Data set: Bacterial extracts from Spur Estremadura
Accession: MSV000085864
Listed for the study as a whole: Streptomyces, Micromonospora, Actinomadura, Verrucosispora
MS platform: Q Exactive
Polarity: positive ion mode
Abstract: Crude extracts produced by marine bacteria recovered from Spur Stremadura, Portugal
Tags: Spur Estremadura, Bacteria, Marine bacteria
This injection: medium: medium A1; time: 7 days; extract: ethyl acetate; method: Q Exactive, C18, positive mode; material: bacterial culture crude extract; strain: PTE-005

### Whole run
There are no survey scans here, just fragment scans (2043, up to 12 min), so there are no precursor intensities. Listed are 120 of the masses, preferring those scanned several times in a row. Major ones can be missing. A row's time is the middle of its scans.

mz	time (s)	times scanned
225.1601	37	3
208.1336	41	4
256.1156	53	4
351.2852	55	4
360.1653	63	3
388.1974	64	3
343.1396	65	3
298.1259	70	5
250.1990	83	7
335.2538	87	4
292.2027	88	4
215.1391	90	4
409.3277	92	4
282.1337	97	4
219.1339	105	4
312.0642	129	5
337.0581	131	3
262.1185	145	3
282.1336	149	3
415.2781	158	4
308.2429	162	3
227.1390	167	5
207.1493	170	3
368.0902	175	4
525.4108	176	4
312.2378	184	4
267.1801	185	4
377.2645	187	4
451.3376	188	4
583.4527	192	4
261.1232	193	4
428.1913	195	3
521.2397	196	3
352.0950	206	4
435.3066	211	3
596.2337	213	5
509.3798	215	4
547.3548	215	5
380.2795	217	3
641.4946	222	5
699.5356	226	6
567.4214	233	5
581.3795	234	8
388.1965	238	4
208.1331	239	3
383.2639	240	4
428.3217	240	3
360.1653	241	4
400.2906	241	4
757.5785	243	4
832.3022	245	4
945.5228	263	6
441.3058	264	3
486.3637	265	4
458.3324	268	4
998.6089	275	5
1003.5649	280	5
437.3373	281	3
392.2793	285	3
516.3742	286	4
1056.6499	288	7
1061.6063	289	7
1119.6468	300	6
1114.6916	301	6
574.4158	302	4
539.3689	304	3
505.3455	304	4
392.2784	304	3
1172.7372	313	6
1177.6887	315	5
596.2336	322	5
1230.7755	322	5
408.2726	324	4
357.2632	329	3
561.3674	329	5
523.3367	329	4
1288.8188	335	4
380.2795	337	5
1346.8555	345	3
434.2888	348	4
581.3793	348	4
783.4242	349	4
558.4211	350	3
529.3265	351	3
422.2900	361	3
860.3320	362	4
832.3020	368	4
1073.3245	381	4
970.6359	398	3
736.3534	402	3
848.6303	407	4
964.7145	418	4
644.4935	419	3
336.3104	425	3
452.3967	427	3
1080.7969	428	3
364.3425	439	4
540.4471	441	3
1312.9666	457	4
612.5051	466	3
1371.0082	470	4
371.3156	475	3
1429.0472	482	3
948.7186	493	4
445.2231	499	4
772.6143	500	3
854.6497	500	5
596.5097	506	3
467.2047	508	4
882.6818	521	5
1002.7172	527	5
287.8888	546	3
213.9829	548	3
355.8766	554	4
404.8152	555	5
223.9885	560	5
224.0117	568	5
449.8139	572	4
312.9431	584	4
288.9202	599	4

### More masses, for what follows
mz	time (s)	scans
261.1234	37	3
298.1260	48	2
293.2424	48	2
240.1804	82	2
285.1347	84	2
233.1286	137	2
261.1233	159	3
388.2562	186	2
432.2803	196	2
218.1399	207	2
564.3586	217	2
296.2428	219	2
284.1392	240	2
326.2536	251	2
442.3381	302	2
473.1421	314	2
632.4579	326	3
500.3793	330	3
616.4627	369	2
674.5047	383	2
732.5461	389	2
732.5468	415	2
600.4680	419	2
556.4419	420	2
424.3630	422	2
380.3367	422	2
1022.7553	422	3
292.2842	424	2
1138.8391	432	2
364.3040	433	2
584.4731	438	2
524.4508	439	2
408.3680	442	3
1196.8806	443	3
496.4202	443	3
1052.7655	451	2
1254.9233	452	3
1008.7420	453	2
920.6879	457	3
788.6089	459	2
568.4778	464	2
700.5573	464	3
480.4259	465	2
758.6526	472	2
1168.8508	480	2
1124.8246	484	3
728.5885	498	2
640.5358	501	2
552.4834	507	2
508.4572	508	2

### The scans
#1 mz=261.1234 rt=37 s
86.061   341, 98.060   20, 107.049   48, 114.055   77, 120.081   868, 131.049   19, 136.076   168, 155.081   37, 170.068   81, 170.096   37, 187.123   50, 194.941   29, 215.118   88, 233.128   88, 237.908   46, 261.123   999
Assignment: Level 3: C14H16N2O3 | [M+H]+ | cyclo(-L-Phe-D-6-Hyp) or isomer | O=C1C(Cc2ccccc2)NC(=O)C2(O)CCCN12 Alternative with the same formula: cyclo(Phe-4-Hyp) (O=C1NC(Cc2ccccc2)C(=O)N2CC(O)CC12).
Fragment ions:
- 261.123 C14H17N2O3+ precursor
- 215.118 C13H15N2O+ (CH2O2 lost)
- 187.123 C12H15N2+ (C2H2O3 lost)
- 170.096 C12H12N+ (C2H5NO3 lost)
- 131.049 C9H7O+ (C5H10N2O2 lost)
- 120.081 C8H10N+ (C6H7NO3 lost)
- 114.055 C5H8NO2+ (C9H9NO lost)
- 86.061 C4H8NO+ (C10H9NO2 lost)

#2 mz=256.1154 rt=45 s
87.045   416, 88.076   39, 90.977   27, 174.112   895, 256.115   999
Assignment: [M+Na]+ of C10H19NO5, probably 2-[2-acetyloxyethyl(2-hydroxyethyl)amino]ethyl acetate, CC(=O)OCCN(CCO)CCOC(C)=O.
Fragment ions:
- 256.115 C10H19NNaO5+ precursor
- 174.112 C8H16NO3+ (C2H3NaO2 lost)
- 88.076 C4H10NO+ (C6H9NaO4 lost)
- 87.045 C4H7O2+ (C6H12NNaO3 lost)
Chance of each structure for C10H19NO5 [M+Na]+:
- 2-[2-acetyloxyethyl(2-hydroxyethyl)amino]ethyl acetate, CC(=O)OCCN(CCO)CCOC(C)=O: 79%
- not listed: 21%

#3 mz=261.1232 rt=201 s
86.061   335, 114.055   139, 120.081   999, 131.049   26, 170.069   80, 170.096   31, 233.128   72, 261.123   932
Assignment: Tentative: cyclo(Phe-4-Hyp) (C14H16N2O3, [M+H]+), O=C1NC(Cc2ccccc2)C(=O)N2CC(O)CC12, or a close isomer. Ambiguous: cyclo(-L-Phe-D-6-Hyp) (O=C1C(Cc2ccccc2)NC(=O)C2(O)CCCN12) fits too.
Fragment ions:
- 261.123 C14H17N2O3+ precursor
- 233.128 C13H17N2O2+ (CO lost)
- 131.049 C9H7O+ (C5H10N2O2 lost)
- 120.081 C8H10N+ (C6H7NO3 lost)
- 114.055 C5H8NO2+ (C9H9NO lost)

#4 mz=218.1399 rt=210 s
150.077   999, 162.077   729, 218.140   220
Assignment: [M+H]+ of C11H15N5; best candidate, uncertain: 9-methyl-N-(3-methylbut-2-enyl)purin-6-amine, CC(C)=CCNc1ncnc2c1ncn2C.
Fragment ions:
- 218.140 C11H16N5+ precursor
- 162.077 C7H8N5+ (C4H8 lost)
- 150.077 C6H8N5+ (C5H8 lost)
Chance of each structure for C11H15N5 [M+H]+:
- 9-methyl-N-(3-methylbut-2-enyl)purin-6-amine, CC(C)=CCNc1ncnc2c1ncn2C: 51%
- CC(C)=CCNc1ncnc2c1cnn2C: 7%
- 7-methyl-N-(3-methylbut-2-enyl)purin-6-amine, CC(C)=CCNc1ncnc2ncn(C)c12: 7%
- not listed: 35%

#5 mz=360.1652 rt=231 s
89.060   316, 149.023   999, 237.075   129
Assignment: [M+NH4]+ of C16H22O8; a weak lead is bis[2-(2-hydroxyethoxy)ethyl] benzene-1,2-dicarboxylate, O=C(OCCOCCO)c1ccccc1C(=O)OCCOCCO or something close to it.
Fragment ions:
- 149.023 C8H5O3+
- 89.060 C4H9O2+
Chance of each structure for C16H22O8 [M+NH4]+:
- bis[2-(2-hydroxyethoxy)ethyl] benzene-1,2-dicarboxylate, O=C(OCCOCCO)c1ccccc1C(=O)OCCOCCO: 30%
- not listed: 70%

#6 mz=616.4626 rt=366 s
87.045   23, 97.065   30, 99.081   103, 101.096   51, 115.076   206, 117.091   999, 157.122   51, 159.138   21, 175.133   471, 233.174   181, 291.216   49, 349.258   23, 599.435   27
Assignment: [M+NH4]+ of C30H62O11: PPG (10), CC(O)COC(C)COC(C)COC(C)COC(C)COC(C)COC(C)COC(C)COC(C)COC(C)CO, or an isomer much like it.
Fragment ions:
- 291.216 C15H31O5+
- 233.174 C12H25O4+
- 175.133 C9H19O3+
- 157.122 C9H17O2+
- 117.091 C6H13O2+
- 115.076 C6H11O2+
- 101.096 C6H13O+
- 99.081 C6H11O+
Chance of each structure for C30H62O11 [M+NH4]+:
- PPG (10), CC(O)COC(C)COC(C)COC(C)COC(C)COC(C)COC(C)COC(C)COC(C)COC(C)CO: 48%
- CC(O)COC(C)COC(C)COC(C)COC(C)COCC(C)OCC(C)OCC(C)OCC(C)OCC(C)O: 10%
- not listed: 42%

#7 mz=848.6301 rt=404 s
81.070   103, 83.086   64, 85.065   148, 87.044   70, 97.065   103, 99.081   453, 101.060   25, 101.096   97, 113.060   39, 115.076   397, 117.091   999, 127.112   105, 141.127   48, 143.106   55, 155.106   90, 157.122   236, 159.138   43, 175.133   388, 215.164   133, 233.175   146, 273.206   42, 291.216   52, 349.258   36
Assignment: [M+NH4]+ of C42H86O15; best candidate, uncertain: CC(O)COC(C)COC(C)COC(C)COC(C)COC(C)COC(C)COC(C)COC(C)COC(C)COC(C)COC(C)COC(C)COC(C)CO.
Fragment ions:
- 291.216 C15H31O5+
- 273.206 C15H29O4+
- 233.175 C12H25O4+
- 215.164 C12H23O3+
- 175.133 C9H19O3+
- 159.138 C9H19O2+
- 157.122 C9H17O2+
- 155.106 C9H15O2+
- 143.106 C8H15O2+
- 141.127 C9H17O+
- 127.112 C8H15O+
- 117.091 C6H13O2+
- 115.076 C6H11O2+
- 101.096 C6H13O+
- 99.081 C6H11O+
- 97.065 C6H9O+
- 87.044 C4H7O2+
- 85.065 C5H9O+
- 83.086 C6H11+
- 81.070 C6H9+
Chance of each structure for C42H86O15 [M+NH4]+:
- CC(O)COC(C)COC(C)COC(C)COC(C)COC(C)COC(C)COC(C)COC(C)COC(C)COC(C)COC(C)COC(C)COC(C)CO: 54%
- OCCCOCCCOCCCOCCCOCCCOCCCOCCCOCCCOCCCOCCCOCCCOCCCOCCCOCCCO: 8%
- not listed: 38%

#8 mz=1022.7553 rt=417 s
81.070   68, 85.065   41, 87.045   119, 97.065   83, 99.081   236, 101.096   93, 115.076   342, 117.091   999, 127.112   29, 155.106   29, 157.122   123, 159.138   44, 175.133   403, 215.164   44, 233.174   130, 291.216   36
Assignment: [M+NH4]+ of C51H104O18; best candidate, uncertain: CC(O)COC(C)COC(C)COC(C)COC(C)COC(C)COC(C)COC(C)COC(C)COC(C)COC(C)COC(C)COC(C)COC(C)COC(C)COC(C)COC(C)CO.
Fragment ions:
- 233.174 C12H25O4+
- 215.164 C12H23O3+
- 175.133 C9H19O3+
- 159.138 C9H19O2+
- 157.122 C9H17O2+
- 117.091 C6H13O2+
- 115.076 C6H11O2+
- 101.096 C6H13O+
- 99.081 C6H11O+
- 97.065 C6H9O+
- 87.045 C4H7O2+
- 85.065 C5H9O+
- 81.070 C6H9+
Chance of each structure for C51H104O18 [M+NH4]+:
- CC(O)COC(C)COC(C)COC(C)COC(C)COC(C)COC(C)COC(C)COC(C)COC(C)COC(C)COC(C)COC(C)COC(C)COC(C)COC(C)COC(C)CO: 60%
- not listed: 40%

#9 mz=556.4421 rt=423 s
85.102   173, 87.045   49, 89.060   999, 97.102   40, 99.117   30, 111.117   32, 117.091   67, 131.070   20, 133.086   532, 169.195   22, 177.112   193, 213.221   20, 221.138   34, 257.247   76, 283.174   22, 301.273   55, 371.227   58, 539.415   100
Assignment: [M+NH4]+ of C28H58O9; a weak lead is Octaethylene glycol monododecyl ether, CCCCCCCCCCCCOCCOCCOCCOCCOCCOCCOCCOCCO or something close to it. Likely class: Organooxygen compounds.
Fragment ions:
- 539.415 C28H59O9+ (NH3 lost)
- 371.227 C16H35O9+ (C12H27N lost)
- 301.273 C18H37O3+
- 257.247 C16H33O2+
- 177.112 C8H17O4+
- 133.086 C6H13O3+
- 117.091 C6H13O2+
- 89.060 C4H9O2+
- 87.045 C4H7O2+
- 85.102 C6H13+

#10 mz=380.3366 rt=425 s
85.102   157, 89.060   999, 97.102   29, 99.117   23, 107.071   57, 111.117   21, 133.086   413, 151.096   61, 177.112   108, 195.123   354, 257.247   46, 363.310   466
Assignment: Likely 3,6,9,12-Tetraoxatetracosan-1-ol, CCCCCCCCCCCCOCCOCCOCCOCCO or a close isomer (C20H42O5, [M+NH4]+).
Fragment ions:
- 363.310 C20H43O5+ (NH3 lost)
- 195.123 C8H19O5+ (C12H27N lost)
- 151.096 C6H15O4+
- 107.071 C4H11O3+
- 85.102 C6H13+

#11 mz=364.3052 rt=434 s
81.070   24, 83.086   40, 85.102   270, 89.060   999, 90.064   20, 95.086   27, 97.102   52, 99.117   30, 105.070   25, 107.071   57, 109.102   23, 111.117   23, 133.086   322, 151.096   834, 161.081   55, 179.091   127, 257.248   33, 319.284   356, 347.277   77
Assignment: [M+NH4]+ of C19H38O5; a weak lead is 2-[2-(2-dodecoxyethoxy)ethoxy]ethyl formate, CCCCCCCCCCCCOCCOCCOCCOC=O or something close to it.
Fragment ions:
- 319.284 C18H39O4+ (CH3NO lost)
- 179.091 C7H15O5+ (C12H27N lost)
- 161.081 C7H13O4+
- 151.096 C6H15O4+
- 107.071 C4H11O3+
- 97.102 C7H13+
- 85.102 C6H13+

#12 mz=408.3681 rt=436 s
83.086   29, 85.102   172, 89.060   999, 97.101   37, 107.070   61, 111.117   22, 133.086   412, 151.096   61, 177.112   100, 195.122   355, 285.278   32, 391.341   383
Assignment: [M+NH4]+ of C22H46O5; a weak lead is 2-[2-[2-(2-tetradecoxyethoxy)ethoxy]ethoxy]ethanol, CCCCCCCCCCCCCCOCCOCCOCCOCCO or something close to it.
Fragment ions:
- 391.341 C22H47O5+ (NH3 lost)
- 195.122 C8H19O5+
- 151.096 C6H15O4+
- 107.070 C4H11O3+
- 85.102 C6H13+

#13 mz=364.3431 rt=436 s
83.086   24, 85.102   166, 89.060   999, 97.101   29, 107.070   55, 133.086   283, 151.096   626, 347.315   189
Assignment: [M+NH4]+ of C20H42O4; a weak lead is 2-[2-(2-tetradecoxyethoxy)ethoxy]ethanol, CCCCCCCCCCCCCCOCCOCCOCCO or something close to it.
Fragment ions:
- 347.315 C20H43O4+ (NH3 lost)
- 151.096 C6H15O4+
- 107.070 C4H11O3+
- 85.102 C6H13+

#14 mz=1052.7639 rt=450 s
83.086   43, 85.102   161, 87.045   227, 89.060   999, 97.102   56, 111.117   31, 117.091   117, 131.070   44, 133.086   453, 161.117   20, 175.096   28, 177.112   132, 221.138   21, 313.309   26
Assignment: [M+NH4]+ of C52H106O19; a weak lead is CCCCCCCCCCCCCCCCOCCOCCOCCOCCOCCOCCOCCOCCOCCOCCOCCOCCOCCOCCOCCOCCOCCOCCO or something close to it.
Fragment ions:
- 177.112 C8H17O4+
- 133.086 C6H13O3+
- 131.070 C6H11O3+
- 117.091 C6H13O2+
- 97.102 C7H13+
- 89.060 C4H9O2+
- 87.045 C4H7O2+
- 85.102 C6H13+
- 83.086 C6H11+

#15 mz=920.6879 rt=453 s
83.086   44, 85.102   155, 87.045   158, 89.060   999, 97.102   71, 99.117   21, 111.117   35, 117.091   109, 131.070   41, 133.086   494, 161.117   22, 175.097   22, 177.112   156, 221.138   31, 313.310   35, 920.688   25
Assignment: [M+NH4]+ of C46H94O16; a weak lead is CCCCCCCCCCCCCCCCOCCOCCOCCOCCOCCOCCOCCOCCOCCOCCOCCOCCOCCOCCOCCO or something close to it.
Fragment ions:
- 920.688 C46H98NO16+ precursor
- 177.112 C8H17O4+
- 133.086 C6H13O3+
- 131.070 C6H11O3+
- 117.091 C6H13O2+
- 97.102 C7H13+
- 89.060 C4H9O2+
- 87.045 C4H7O2+
- 85.102 C6H13+
- 83.086 C6H11+
Chance of each structure for C46H94O16 [M+NH4]+:
- CCCCCCCCCCCCCCCCOCCOCCOCCOCCOCCOCCOCCOCCOCCOCCOCCOCCOCCOCCOCCO: 37%
- not listed: 63%

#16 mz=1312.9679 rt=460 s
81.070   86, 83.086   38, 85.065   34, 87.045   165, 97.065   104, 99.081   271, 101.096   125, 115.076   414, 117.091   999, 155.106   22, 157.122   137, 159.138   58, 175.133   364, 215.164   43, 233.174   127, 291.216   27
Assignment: [M+NH4]+ of C66H134O23; best candidate, uncertain: CC(O)COC(C)COC(C)COC(C)COC(C)COC(C)COC(C)COC(C)COC(C)COC(C)COC(C)COC(C)COC(C)COC(C)COC(C)COC(C)COC(C)COC(C)COC(C)COC(C)COC(C)COC(C)CO.
Fragment ions:
- 233.174 C12H25O4+
- 215.164 C12H23O3+
- 175.133 C9H19O3+
- 159.138 C9H19O2+
- 157.122 C9H17O2+
- 117.091 C6H13O2+
- 115.076 C6H11O2+
- 101.096 C6H13O+
- 99.081 C6H11O+
- 97.065 C6H9O+
- 87.045 C4H7O2+
- 81.070 C6H9+
Chance of each structure for C66H134O23 [M+NH4]+:
- CC(O)COC(C)COC(C)COC(C)COC(C)COC(C)COC(C)COC(C)COC(C)COC(C)COC(C)COC(C)COC(C)COC(C)COC(C)COC(C)COC(C)COC(C)COC(C)COC(C)COC(C)COC(C)CO: 64%
- not listed: 36%

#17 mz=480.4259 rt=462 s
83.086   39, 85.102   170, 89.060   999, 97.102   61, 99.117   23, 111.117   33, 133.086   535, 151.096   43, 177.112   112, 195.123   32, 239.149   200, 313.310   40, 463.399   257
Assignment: [M+NH4]+ of C26H54O6; a weak lead is 2-[2-[2-[2-(2-hexadecoxyethoxy)ethoxy]ethoxy]ethoxy]ethanol, CCCCCCCCCCCCCCCCOCCOCCOCCOCCOCCO or something close to it.
Fragment ions:
- 463.399 C26H55O6+ (NH3 lost)
- 239.149 C10H23O6+
- 151.096 C6H15O4+
- 97.102 C7H13+
- 85.102 C6H13+

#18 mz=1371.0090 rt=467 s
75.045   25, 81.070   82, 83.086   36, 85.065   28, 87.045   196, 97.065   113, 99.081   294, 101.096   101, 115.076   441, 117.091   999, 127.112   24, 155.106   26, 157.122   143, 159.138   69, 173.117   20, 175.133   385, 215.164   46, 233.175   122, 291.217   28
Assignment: [M+NH4]+ of C69H140O24, probably CC(O)COC(C)COC(C)COC(C)COC(C)COC(C)COC(C)COC(C)COC(C)COC(C)COC(C)COC(C)COC(C)COC(C)COC(C)COC(C)COC(C)COC(C)COC(C)COC(C)COC(C)COC(C)COC(C)CO.
Fragment ions:
- 233.175 C12H25O4+
- 215.164 C12H23O3+
- 175.133 C9H19O3+
- 159.138 C9H19O2+
- 157.122 C9H17O2+
- 117.091 C6H13O2+
- 115.076 C6H11O2+
- 101.096 C6H13O+
- 99.081 C6H11O+
- 97.065 C6H9O+
- 87.045 C4H7O2+
- 81.070 C6H9+
Chance of each structure for C69H140O24 [M+NH4]+:
- CC(O)COC(C)COC(C)COC(C)COC(C)COC(C)COC(C)COC(C)COC(C)COC(C)COC(C)COC(C)COC(C)COC(C)COC(C)COC(C)COC(C)COC(C)COC(C)COC(C)COC(C)COC(C)COC(C)CO: 72%
- not listed: 28%

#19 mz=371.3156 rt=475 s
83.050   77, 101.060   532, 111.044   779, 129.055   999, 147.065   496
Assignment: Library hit: Di(2-ethylhexyl) adipate; C22H42O4; [M+H]+; CCCCC(CC)COC(=O)CCCCC(=O)OCC(CC)CCCC. Regioisomers cannot be ruled out by MS2.
Fragment ions:
- 147.065 C6H11O4+
- 129.055 C6H9O3+
- 111.044 C6H7O2+
- 101.060 C5H9O2+
- 83.050 C5H7O+

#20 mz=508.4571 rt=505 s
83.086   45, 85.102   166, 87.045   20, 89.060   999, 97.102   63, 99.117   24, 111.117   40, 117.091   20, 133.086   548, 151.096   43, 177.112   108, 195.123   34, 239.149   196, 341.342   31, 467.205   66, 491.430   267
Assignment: [M+NH4]+ of C28H58O6; a weak lead is 2-[2-[2-[2-(2-octadecoxyethoxy)ethoxy]ethoxy]ethoxy]ethanol, CCCCCCCCCCCCCCCCCCOCCOCCOCCOCCOCCO or something close to it. Likely class: Organooxygen compounds.
Fragment ions:
- 491.430 C28H59O6+ (NH3 lost)
- 239.149 C10H23O6+
- 151.096 C6H15O4+
- 111.117 C8H15+
- 97.102 C7H13+
- 85.102 C6H13+
- 83.086 C6H11+

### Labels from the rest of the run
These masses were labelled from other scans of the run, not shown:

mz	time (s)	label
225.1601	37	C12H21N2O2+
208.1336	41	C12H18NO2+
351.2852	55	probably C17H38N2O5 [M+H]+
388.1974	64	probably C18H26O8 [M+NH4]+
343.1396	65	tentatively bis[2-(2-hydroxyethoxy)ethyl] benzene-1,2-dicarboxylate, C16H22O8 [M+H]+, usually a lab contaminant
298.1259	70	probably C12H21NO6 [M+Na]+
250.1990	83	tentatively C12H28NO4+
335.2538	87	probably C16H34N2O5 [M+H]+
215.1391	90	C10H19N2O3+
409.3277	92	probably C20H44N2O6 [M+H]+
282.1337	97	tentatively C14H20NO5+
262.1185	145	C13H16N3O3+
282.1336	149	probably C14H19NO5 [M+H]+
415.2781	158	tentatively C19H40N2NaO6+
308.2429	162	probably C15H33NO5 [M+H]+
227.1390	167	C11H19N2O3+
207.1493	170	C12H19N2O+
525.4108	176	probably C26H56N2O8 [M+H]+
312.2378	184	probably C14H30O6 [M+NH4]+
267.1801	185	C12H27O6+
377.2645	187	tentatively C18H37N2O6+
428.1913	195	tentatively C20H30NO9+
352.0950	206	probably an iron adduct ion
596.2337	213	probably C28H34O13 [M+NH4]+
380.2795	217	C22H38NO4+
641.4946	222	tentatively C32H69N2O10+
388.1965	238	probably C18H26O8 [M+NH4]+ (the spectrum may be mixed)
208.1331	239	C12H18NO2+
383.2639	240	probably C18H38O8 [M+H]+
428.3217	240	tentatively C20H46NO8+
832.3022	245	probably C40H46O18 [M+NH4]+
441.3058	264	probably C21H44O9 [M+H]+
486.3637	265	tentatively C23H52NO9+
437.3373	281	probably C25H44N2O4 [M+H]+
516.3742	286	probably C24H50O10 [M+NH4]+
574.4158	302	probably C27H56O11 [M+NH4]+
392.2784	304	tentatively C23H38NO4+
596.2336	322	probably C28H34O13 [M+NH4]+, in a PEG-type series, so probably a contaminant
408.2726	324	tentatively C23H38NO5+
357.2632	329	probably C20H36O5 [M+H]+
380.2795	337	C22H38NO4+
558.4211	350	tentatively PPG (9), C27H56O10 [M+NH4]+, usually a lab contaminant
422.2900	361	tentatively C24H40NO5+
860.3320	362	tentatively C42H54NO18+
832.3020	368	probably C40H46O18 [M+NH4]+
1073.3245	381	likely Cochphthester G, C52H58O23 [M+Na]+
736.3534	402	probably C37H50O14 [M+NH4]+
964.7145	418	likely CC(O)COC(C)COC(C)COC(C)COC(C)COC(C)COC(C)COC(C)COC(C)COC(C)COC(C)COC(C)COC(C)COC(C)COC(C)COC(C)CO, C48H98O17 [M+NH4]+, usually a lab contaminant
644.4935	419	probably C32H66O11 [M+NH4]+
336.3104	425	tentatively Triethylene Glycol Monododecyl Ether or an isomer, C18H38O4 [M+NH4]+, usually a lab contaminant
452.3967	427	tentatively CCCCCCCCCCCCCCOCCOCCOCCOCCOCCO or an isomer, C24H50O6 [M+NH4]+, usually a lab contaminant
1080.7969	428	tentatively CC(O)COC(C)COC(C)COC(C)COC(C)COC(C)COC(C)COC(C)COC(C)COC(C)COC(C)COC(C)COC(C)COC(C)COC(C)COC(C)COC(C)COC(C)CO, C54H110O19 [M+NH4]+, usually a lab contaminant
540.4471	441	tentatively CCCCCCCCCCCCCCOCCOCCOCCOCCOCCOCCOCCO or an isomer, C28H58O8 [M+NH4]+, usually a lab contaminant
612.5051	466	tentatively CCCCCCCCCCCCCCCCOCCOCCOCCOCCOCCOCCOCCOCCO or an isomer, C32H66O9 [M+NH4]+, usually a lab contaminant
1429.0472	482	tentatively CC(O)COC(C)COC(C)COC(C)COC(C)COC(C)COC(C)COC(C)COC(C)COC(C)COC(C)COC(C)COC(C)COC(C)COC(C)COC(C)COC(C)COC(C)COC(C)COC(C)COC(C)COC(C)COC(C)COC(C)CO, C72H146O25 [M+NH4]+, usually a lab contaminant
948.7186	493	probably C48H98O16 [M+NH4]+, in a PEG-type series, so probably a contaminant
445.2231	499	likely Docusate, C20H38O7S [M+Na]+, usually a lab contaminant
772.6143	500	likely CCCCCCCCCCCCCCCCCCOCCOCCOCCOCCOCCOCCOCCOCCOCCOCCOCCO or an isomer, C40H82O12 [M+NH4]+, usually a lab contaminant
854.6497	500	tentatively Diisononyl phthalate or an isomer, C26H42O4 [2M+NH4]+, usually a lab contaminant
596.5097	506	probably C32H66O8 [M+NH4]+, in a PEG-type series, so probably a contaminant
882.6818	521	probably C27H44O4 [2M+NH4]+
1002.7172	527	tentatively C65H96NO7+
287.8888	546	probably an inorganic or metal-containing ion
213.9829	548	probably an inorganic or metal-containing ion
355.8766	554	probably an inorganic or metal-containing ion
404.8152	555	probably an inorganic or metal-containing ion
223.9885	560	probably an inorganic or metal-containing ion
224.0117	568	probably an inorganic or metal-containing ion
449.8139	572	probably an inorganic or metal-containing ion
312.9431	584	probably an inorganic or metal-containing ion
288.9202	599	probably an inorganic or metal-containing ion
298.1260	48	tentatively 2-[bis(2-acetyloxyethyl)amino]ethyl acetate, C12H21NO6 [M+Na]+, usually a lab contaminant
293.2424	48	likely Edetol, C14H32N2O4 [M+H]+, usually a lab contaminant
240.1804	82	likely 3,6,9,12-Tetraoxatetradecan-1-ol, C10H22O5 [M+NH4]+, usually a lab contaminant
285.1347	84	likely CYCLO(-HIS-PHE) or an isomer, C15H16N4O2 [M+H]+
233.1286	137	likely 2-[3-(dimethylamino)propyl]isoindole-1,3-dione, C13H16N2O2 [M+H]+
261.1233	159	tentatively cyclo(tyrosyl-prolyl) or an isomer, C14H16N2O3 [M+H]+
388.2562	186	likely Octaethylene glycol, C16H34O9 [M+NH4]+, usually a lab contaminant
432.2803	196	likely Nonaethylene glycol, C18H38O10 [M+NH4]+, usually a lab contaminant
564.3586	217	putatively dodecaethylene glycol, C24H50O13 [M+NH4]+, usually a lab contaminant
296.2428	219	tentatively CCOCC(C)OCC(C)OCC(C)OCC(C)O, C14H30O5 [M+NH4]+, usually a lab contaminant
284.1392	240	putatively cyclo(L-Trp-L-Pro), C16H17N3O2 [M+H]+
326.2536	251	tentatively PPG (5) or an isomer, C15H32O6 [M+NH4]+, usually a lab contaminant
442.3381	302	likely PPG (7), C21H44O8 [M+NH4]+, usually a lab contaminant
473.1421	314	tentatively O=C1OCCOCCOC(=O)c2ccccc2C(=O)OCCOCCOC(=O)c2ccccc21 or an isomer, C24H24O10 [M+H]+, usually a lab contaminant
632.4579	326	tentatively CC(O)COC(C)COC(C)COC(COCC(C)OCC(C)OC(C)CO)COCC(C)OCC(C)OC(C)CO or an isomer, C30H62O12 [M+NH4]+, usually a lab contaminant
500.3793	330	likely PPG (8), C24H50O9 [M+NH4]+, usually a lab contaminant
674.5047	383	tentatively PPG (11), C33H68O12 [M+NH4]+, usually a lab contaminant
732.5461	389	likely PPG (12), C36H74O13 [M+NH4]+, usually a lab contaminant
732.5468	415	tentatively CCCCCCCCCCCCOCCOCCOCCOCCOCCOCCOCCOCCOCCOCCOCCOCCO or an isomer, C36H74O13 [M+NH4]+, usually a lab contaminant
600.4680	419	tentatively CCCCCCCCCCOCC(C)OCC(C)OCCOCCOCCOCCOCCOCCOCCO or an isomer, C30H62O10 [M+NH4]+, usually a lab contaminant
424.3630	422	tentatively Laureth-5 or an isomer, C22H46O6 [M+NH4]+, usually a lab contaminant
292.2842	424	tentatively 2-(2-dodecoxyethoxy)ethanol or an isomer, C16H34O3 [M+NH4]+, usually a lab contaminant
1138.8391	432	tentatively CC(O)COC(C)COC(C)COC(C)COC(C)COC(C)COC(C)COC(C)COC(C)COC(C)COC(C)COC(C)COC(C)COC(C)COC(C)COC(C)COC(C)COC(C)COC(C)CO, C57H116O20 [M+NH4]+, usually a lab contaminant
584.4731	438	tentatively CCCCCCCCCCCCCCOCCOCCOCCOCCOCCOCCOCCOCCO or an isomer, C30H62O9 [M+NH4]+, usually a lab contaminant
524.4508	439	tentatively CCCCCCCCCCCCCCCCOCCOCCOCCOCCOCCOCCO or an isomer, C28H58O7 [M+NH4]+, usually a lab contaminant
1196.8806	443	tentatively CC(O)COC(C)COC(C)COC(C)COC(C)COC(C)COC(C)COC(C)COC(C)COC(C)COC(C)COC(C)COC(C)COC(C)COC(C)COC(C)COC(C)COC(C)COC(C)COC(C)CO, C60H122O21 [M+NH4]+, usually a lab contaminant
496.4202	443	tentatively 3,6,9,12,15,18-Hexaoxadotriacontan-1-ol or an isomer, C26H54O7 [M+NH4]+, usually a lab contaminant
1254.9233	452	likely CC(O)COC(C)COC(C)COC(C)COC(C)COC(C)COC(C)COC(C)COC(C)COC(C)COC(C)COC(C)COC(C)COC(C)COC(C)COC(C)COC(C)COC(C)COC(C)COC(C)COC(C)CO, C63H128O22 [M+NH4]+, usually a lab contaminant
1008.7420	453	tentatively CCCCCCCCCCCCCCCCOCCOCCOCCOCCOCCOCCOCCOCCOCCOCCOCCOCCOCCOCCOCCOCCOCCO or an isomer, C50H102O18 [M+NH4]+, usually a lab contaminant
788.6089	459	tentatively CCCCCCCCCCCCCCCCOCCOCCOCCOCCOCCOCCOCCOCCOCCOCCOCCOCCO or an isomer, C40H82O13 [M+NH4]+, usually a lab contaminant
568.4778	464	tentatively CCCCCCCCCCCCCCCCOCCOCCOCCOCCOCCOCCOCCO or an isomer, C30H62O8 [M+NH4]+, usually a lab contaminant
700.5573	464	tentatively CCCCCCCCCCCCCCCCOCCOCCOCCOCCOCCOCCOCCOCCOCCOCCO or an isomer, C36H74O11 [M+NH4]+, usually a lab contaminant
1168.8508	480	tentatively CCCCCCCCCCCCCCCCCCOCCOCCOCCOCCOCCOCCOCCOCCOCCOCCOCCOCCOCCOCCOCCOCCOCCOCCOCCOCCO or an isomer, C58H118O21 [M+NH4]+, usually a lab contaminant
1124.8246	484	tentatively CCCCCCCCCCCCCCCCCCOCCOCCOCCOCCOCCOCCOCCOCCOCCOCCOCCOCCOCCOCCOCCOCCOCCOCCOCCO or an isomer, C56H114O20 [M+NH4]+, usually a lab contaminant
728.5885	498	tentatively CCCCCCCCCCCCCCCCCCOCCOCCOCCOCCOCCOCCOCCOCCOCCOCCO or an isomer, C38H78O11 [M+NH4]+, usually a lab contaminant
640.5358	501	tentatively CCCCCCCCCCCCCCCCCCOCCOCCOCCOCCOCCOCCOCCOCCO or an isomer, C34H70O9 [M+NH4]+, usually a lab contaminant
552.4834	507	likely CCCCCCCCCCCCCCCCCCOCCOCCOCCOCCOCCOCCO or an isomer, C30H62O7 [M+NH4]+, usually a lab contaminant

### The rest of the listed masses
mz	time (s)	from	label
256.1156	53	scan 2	likely 2-[2-acetyloxyethyl(2-hydroxyethyl)amino]ethyl acetate, C10H19NO5 [M+Na]+
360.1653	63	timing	probably [M+NH4]+ of the molecule that gives 343.1396 (C16H22O8), usually a lab contaminant
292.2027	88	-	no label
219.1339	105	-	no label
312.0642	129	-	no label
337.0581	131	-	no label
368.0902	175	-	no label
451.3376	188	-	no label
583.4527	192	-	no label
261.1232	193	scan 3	tentatively cyclo(Phe-4-Hyp) or an isomer, C14H16N2O3 [M+H]+
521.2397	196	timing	probably [2M+H]+ of the molecule that gives 261.1232 (tentatively cyclo(Phe-4-Hyp) or an isomer)
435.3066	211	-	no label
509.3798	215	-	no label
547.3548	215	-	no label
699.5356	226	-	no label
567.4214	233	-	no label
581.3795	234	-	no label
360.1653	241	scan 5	tentatively bis[2-(2-hydroxyethoxy)ethyl] benzene-1,2-dicarboxylate or an isomer, C16H22O8 [M+NH4]+, usually a lab contaminant
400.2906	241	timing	probably [M+NH4]+ of the molecule that gives 383.2639 (C18H38O8)
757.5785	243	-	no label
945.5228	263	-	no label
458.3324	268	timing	probably [M+NH4]+ of the molecule that gives 441.3058 (C21H44O9)
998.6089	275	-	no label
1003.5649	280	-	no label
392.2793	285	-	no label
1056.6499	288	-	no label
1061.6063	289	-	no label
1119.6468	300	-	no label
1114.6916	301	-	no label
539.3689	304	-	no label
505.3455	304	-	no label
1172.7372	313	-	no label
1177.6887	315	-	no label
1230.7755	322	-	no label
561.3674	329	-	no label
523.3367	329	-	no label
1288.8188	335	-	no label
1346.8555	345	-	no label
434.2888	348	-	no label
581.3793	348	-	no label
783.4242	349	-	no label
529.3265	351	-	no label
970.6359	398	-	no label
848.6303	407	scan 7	tentatively CC(O)COC(C)COC(C)COC(C)COC(C)COC(C)COC(C)COC(C)COC(C)COC(C)COC(C)COC(C)COC(C)COC(C)CO, C42H86O15 [M+NH4]+, usually a lab contaminant
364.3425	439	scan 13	tentatively 2-[2-(2-tetradecoxyethoxy)ethoxy]ethanol or an isomer, C20H42O4 [M+NH4]+, usually a lab contaminant
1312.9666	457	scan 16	tentatively CC(O)COC(C)COC(C)COC(C)COC(C)COC(C)COC(C)COC(C)COC(C)COC(C)COC(C)COC(C)COC(C)COC(C)COC(C)COC(C)COC(C)COC(C)COC(C)COC(C)COC(C)COC(C)CO, C66H134O23 [M+NH4]+, usually a lab contaminant
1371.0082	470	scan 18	likely CC(O)COC(C)COC(C)COC(C)COC(C)COC(C)COC(C)COC(C)COC(C)COC(C)COC(C)COC(C)COC(C)COC(C)COC(C)COC(C)COC(C)COC(C)COC(C)COC(C)COC(C)COC(C)COC(C)CO, C69H140O24 [M+NH4]+, usually a lab contaminant
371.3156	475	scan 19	putatively Di(2-ethylhexyl) adipate, C22H42O4 [M+H]+, usually a lab contaminant
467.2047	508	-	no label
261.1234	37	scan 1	tentatively cyclo(-L-Phe-D-6-Hyp) or an isomer, C14H16N2O3 [M+H]+
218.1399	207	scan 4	tentatively 9-methyl-N-(3-methylbut-2-enyl)purin-6-amine, C11H15N5 [M+H]+
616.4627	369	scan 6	PPG (10) or an isomer, C30H62O11 [M+NH4]+, usually a lab contaminant
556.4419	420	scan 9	tentatively Octaethylene glycol monododecyl ether or an isomer, C28H58O9 [M+NH4]+, usually a lab contaminant
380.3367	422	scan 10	likely 3,6,9,12-Tetraoxatetracosan-1-ol or an isomer, C20H42O5 [M+NH4]+, usually a lab contaminant
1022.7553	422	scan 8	tentatively CC(O)COC(C)COC(C)COC(C)COC(C)COC(C)COC(C)COC(C)COC(C)COC(C)COC(C)COC(C)COC(C)COC(C)COC(C)COC(C)COC(C)CO, C51H104O18 [M+NH4]+, usually a lab contaminant
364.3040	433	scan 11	tentatively 2-[2-(2-dodecoxyethoxy)ethoxy]ethyl formate or an isomer, C19H38O5 [M+NH4]+, usually a lab contaminant
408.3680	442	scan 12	tentatively 2-[2-[2-(2-tetradecoxyethoxy)ethoxy]ethoxy]ethanol or an isomer, C22H46O5 [M+NH4]+, usually a lab contaminant
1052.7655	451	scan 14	tentatively CCCCCCCCCCCCCCCCOCCOCCOCCOCCOCCOCCOCCOCCOCCOCCOCCOCCOCCOCCOCCOCCOCCOCCO or an isomer, C52H106O19 [M+NH4]+, usually a lab contaminant
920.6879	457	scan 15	tentatively CCCCCCCCCCCCCCCCOCCOCCOCCOCCOCCOCCOCCOCCOCCOCCOCCOCCOCCOCCOCCO or an isomer, C46H94O16 [M+NH4]+, usually a lab contaminant
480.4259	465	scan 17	tentatively 2-[2-[2-[2-(2-hexadecoxyethoxy)ethoxy]ethoxy]ethoxy]ethanol or an isomer, C26H54O6 [M+NH4]+, usually a lab contaminant
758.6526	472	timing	probably [2M+NH4]+ of the molecule that gives 371.3156 (putatively Di(2-ethylhexyl) adipate), usually a lab contaminant
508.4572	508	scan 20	tentatively 2-[2-[2-[2-(2-octadecoxyethoxy)ethoxy]ethoxy]ethoxy]ethanol or an isomer, C28H58O6 [M+NH4]+, usually a lab contaminant

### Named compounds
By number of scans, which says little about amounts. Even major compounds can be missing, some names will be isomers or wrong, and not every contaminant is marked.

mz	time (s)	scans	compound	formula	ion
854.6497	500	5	tentatively Diisononyl phthalate or an isomer, usually a lab contaminant	C26H42O4	[2M+NH4]+
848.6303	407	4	tentatively CC(O)COC(C)COC(C)COC(C)COC(C)COC(C)COC(C)COC(C)COC(C)COC(C)COC(C)COC(C)COC(C)COC(C)CO, usually a lab contaminant	C42H86O15	[M+NH4]+
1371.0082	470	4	likely CC(O)COC(C)COC(C)COC(C)COC(C)COC(C)COC(C)COC(C)COC(C)COC(C)COC(C)COC(C)COC(C)COC(C)COC(C)COC(C)COC(C)COC(C)COC(C)COC(C)COC(C)COC(C)COC(C)CO, usually a lab contaminant	C69H140O24	[M+NH4]+
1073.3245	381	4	likely Cochphthester G	C52H58O23	[M+Na]+
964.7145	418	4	likely CC(O)COC(C)COC(C)COC(C)COC(C)COC(C)COC(C)COC(C)COC(C)COC(C)COC(C)COC(C)COC(C)COC(C)COC(C)COC(C)CO, usually a lab contaminant	C48H98O17	[M+NH4]+
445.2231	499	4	likely Docusate, usually a lab contaminant	C20H38O7S	[M+Na]+
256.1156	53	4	likely 2-[2-acetyloxyethyl(2-hydroxyethyl)amino]ethyl acetate	C10H19NO5	[M+Na]+
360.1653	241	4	tentatively bis[2-(2-hydroxyethoxy)ethyl] benzene-1,2-dicarboxylate or an isomer, usually a lab contaminant	C16H22O8	[M+NH4]+
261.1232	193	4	tentatively cyclo(Phe-4-Hyp) or an isomer	C14H16N2O3	[M+H]+
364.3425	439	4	tentatively 2-[2-(2-tetradecoxyethoxy)ethoxy]ethanol or an isomer, usually a lab contaminant	C20H42O4	[M+NH4]+
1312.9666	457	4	tentatively CC(O)COC(C)COC(C)COC(C)COC(C)COC(C)COC(C)COC(C)COC(C)COC(C)COC(C)COC(C)COC(C)COC(C)COC(C)COC(C)COC(C)COC(C)COC(C)COC(C)COC(C)COC(C)CO, usually a lab contaminant	C66H134O23	[M+NH4]+
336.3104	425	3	tentatively Triethylene Glycol Monododecyl Ether or an isomer, usually a lab contaminant	C18H38O4	[M+NH4]+
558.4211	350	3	tentatively PPG (9), usually a lab contaminant	C27H56O10	[M+NH4]+
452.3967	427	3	tentatively CCCCCCCCCCCCCCOCCOCCOCCOCCOCCO or an isomer, usually a lab contaminant	C24H50O6	[M+NH4]+
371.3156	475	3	putatively Di(2-ethylhexyl) adipate, usually a lab contaminant	C22H42O4	[M+H]+
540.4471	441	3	tentatively CCCCCCCCCCCCCCOCCOCCOCCOCCOCCOCCOCCO or an isomer, usually a lab contaminant	C28H58O8	[M+NH4]+
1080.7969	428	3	tentatively CC(O)COC(C)COC(C)COC(C)COC(C)COC(C)COC(C)COC(C)COC(C)COC(C)COC(C)COC(C)COC(C)COC(C)COC(C)COC(C)COC(C)COC(C)CO, usually a lab contaminant	C54H110O19	[M+NH4]+
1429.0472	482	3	tentatively CC(O)COC(C)COC(C)COC(C)COC(C)COC(C)COC(C)COC(C)COC(C)COC(C)COC(C)COC(C)COC(C)COC(C)COC(C)COC(C)COC(C)COC(C)COC(C)COC(C)COC(C)COC(C)COC(C)COC(C)CO, usually a lab contaminant	C72H146O25	[M+NH4]+
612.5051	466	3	tentatively CCCCCCCCCCCCCCCCOCCOCCOCCOCCOCCOCCOCCOCCO or an isomer, usually a lab contaminant	C32H66O9	[M+NH4]+
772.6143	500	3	likely CCCCCCCCCCCCCCCCCCOCCOCCOCCOCCOCCOCCOCCOCCOCCOCCOCCO or an isomer, usually a lab contaminant	C40H82O12	[M+NH4]+
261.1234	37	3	tentatively cyclo(-L-Phe-D-6-Hyp) or an isomer	C14H16N2O3	[M+H]+
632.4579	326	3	tentatively CC(O)COC(C)COC(C)COC(COCC(C)OCC(C)OC(C)CO)COCC(C)OCC(C)OC(C)CO or an isomer, usually a lab contaminant	C30H62O12	[M+NH4]+
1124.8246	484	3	tentatively CCCCCCCCCCCCCCCCCCOCCOCCOCCOCCOCCOCCOCCOCCOCCOCCOCCOCCOCCOCCOCCOCCOCCOCCOCCO or an isomer, usually a lab contaminant	C56H114O20	[M+NH4]+
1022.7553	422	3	tentatively CC(O)COC(C)COC(C)COC(C)COC(C)COC(C)COC(C)COC(C)COC(C)COC(C)COC(C)COC(C)COC(C)COC(C)COC(C)COC(C)COC(C)CO, usually a lab contaminant	C51H104O18	[M+NH4]+
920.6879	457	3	tentatively CCCCCCCCCCCCCCCCOCCOCCOCCOCCOCCOCCOCCOCCOCCOCCOCCOCCOCCOCCOCCO or an isomer, usually a lab contaminant	C46H94O16	[M+NH4]+
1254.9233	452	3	likely CC(O)COC(C)COC(C)COC(C)COC(C)COC(C)COC(C)COC(C)COC(C)COC(C)COC(C)COC(C)COC(C)COC(C)COC(C)COC(C)COC(C)COC(C)COC(C)COC(C)COC(C)CO, usually a lab contaminant	C63H128O22	[M+NH4]+
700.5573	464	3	tentatively CCCCCCCCCCCCCCCCOCCOCCOCCOCCOCCOCCOCCOCCOCCOCCO or an isomer, usually a lab contaminant	C36H74O11	[M+NH4]+
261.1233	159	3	tentatively cyclo(tyrosyl-prolyl) or an isomer	C14H16N2O3	[M+H]+
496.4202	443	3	tentatively 3,6,9,12,15,18-Hexaoxadotriacontan-1-ol or an isomer, usually a lab contaminant	C26H54O7	[M+NH4]+
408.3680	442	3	tentatively 2-[2-[2-(2-tetradecoxyethoxy)ethoxy]ethoxy]ethanol or an isomer, usually a lab contaminant	C22H46O5	[M+NH4]+
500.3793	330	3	likely PPG (8), usually a lab contaminant	C24H50O9	[M+NH4]+
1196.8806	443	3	tentatively CC(O)COC(C)COC(C)COC(C)COC(C)COC(C)COC(C)COC(C)COC(C)COC(C)COC(C)COC(C)COC(C)COC(C)COC(C)COC(C)COC(C)COC(C)COC(C)COC(C)CO, usually a lab contaminant	C60H122O21	[M+NH4]+
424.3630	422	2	tentatively Laureth-5 or an isomer, usually a lab contaminant	C22H46O6	[M+NH4]+
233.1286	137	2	likely 2-[3-(dimethylamino)propyl]isoindole-1,3-dione	C13H16N2O2	[M+H]+
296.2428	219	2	tentatively CCOCC(C)OCC(C)OCC(C)OCC(C)O, usually a lab contaminant	C14H30O5	[M+NH4]+
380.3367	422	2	likely 3,6,9,12-Tetraoxatetracosan-1-ol or an isomer, usually a lab contaminant	C20H42O5	[M+NH4]+
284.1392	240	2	putatively cyclo(L-Trp-L-Pro)	C16H17N3O2	[M+H]+
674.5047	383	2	tentatively PPG (11), usually a lab contaminant	C33H68O12	[M+NH4]+
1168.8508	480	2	tentatively CCCCCCCCCCCCCCCCCCOCCOCCOCCOCCOCCOCCOCCOCCOCCOCCOCCOCCOCCOCCOCCOCCOCCOCCOCCOCCO or an isomer, usually a lab contaminant	C58H118O21	[M+NH4]+
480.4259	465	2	tentatively 2-[2-[2-[2-(2-hexadecoxyethoxy)ethoxy]ethoxy]ethoxy]ethanol or an isomer, usually a lab contaminant	C26H54O6	[M+NH4]+
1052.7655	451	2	tentatively CCCCCCCCCCCCCCCCOCCOCCOCCOCCOCCOCCOCCOCCOCCOCCOCCOCCOCCOCCOCCOCCOCCOCCO or an isomer, usually a lab contaminant	C52H106O19	[M+NH4]+
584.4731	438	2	tentatively CCCCCCCCCCCCCCOCCOCCOCCOCCOCCOCCOCCOCCO or an isomer, usually a lab contaminant	C30H62O9	[M+NH4]+
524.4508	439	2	tentatively CCCCCCCCCCCCCCCCOCCOCCOCCOCCOCCOCCO or an isomer, usually a lab contaminant	C28H58O7	[M+NH4]+
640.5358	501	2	tentatively CCCCCCCCCCCCCCCCCCOCCOCCOCCOCCOCCOCCOCCOCCO or an isomer, usually a lab contaminant	C34H70O9	[M+NH4]+
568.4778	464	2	tentatively CCCCCCCCCCCCCCCCOCCOCCOCCOCCOCCOCCOCCO or an isomer, usually a lab contaminant	C30H62O8	[M+NH4]+
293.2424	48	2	likely Edetol, usually a lab contaminant	C14H32N2O4	[M+H]+
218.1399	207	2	tentatively 9-methyl-N-(3-methylbut-2-enyl)purin-6-amine	C11H15N5	[M+H]+
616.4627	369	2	PPG (10) or an isomer, usually a lab contaminant	C30H62O11	[M+NH4]+
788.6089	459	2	tentatively CCCCCCCCCCCCCCCCOCCOCCOCCOCCOCCOCCOCCOCCOCCOCCOCCOCCO or an isomer, usually a lab contaminant	C40H82O13	[M+NH4]+
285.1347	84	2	likely CYCLO(-HIS-PHE) or an isomer	C15H16N4O2	[M+H]+
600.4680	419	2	tentatively CCCCCCCCCCOCC(C)OCC(C)OCCOCCOCCOCCOCCOCCOCCO or an isomer, usually a lab contaminant	C30H62O10	[M+NH4]+
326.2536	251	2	tentatively PPG (5) or an isomer, usually a lab contaminant	C15H32O6	[M+NH4]+
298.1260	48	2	tentatively 2-[bis(2-acetyloxyethyl)amino]ethyl acetate, usually a lab contaminant	C12H21NO6	[M+Na]+
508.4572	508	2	tentatively 2-[2-[2-[2-(2-octadecoxyethoxy)ethoxy]ethoxy]ethoxy]ethanol or an isomer, usually a lab contaminant	C28H58O6	[M+NH4]+
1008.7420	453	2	tentatively CCCCCCCCCCCCCCCCOCCOCCOCCOCCOCCOCCOCCOCCOCCOCCOCCOCCOCCOCCOCCOCCOCCO or an isomer, usually a lab contaminant	C50H102O18	[M+NH4]+
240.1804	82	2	likely 3,6,9,12-Tetraoxatetradecan-1-ol, usually a lab contaminant	C10H22O5	[M+NH4]+
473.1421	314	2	tentatively O=C1OCCOCCOC(=O)c2ccccc2C(=O)OCCOCCOC(=O)c2ccccc21 or an isomer, usually a lab contaminant	C24H24O10	[M+H]+
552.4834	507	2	likely CCCCCCCCCCCCCCCCCCOCCOCCOCCOCCOCCOCCO or an isomer, usually a lab contaminant	C30H62O7	[M+NH4]+
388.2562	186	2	likely Octaethylene glycol, usually a lab contaminant	C16H34O9	[M+NH4]+
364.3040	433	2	tentatively 2-[2-(2-dodecoxyethoxy)ethoxy]ethyl formate or an isomer, usually a lab contaminant	C19H38O5	[M+NH4]+
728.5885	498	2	tentatively CCCCCCCCCCCCCCCCCCOCCOCCOCCOCCOCCOCCOCCOCCOCCOCCO or an isomer, usually a lab contaminant	C38H78O11	[M+NH4]+
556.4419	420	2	tentatively Octaethylene glycol monododecyl ether or an isomer, usually a lab contaminant	C28H58O9	[M+NH4]+
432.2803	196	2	likely Nonaethylene glycol, usually a lab contaminant	C18H38O10	[M+NH4]+
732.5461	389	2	likely PPG (12), usually a lab contaminant	C36H74O13	[M+NH4]+
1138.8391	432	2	tentatively CC(O)COC(C)COC(C)COC(C)COC(C)COC(C)COC(C)COC(C)COC(C)COC(C)COC(C)COC(C)COC(C)COC(C)COC(C)COC(C)COC(C)COC(C)COC(C)CO, usually a lab contaminant	C57H116O20	[M+NH4]+
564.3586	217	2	putatively dodecaethylene glycol, usually a lab contaminant	C24H50O13	[M+NH4]+
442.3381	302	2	likely PPG (7), usually a lab contaminant	C21H44O8	[M+NH4]+
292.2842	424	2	tentatively 2-(2-dodecoxyethoxy)ethanol or an isomer, usually a lab contaminant	C16H34O3	[M+NH4]+
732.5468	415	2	tentatively CCCCCCCCCCCCOCCOCCOCCOCCOCCOCCOCCOCCOCCOCCOCCOCCO or an isomer, usually a lab contaminant	C36H74O13	[M+NH4]+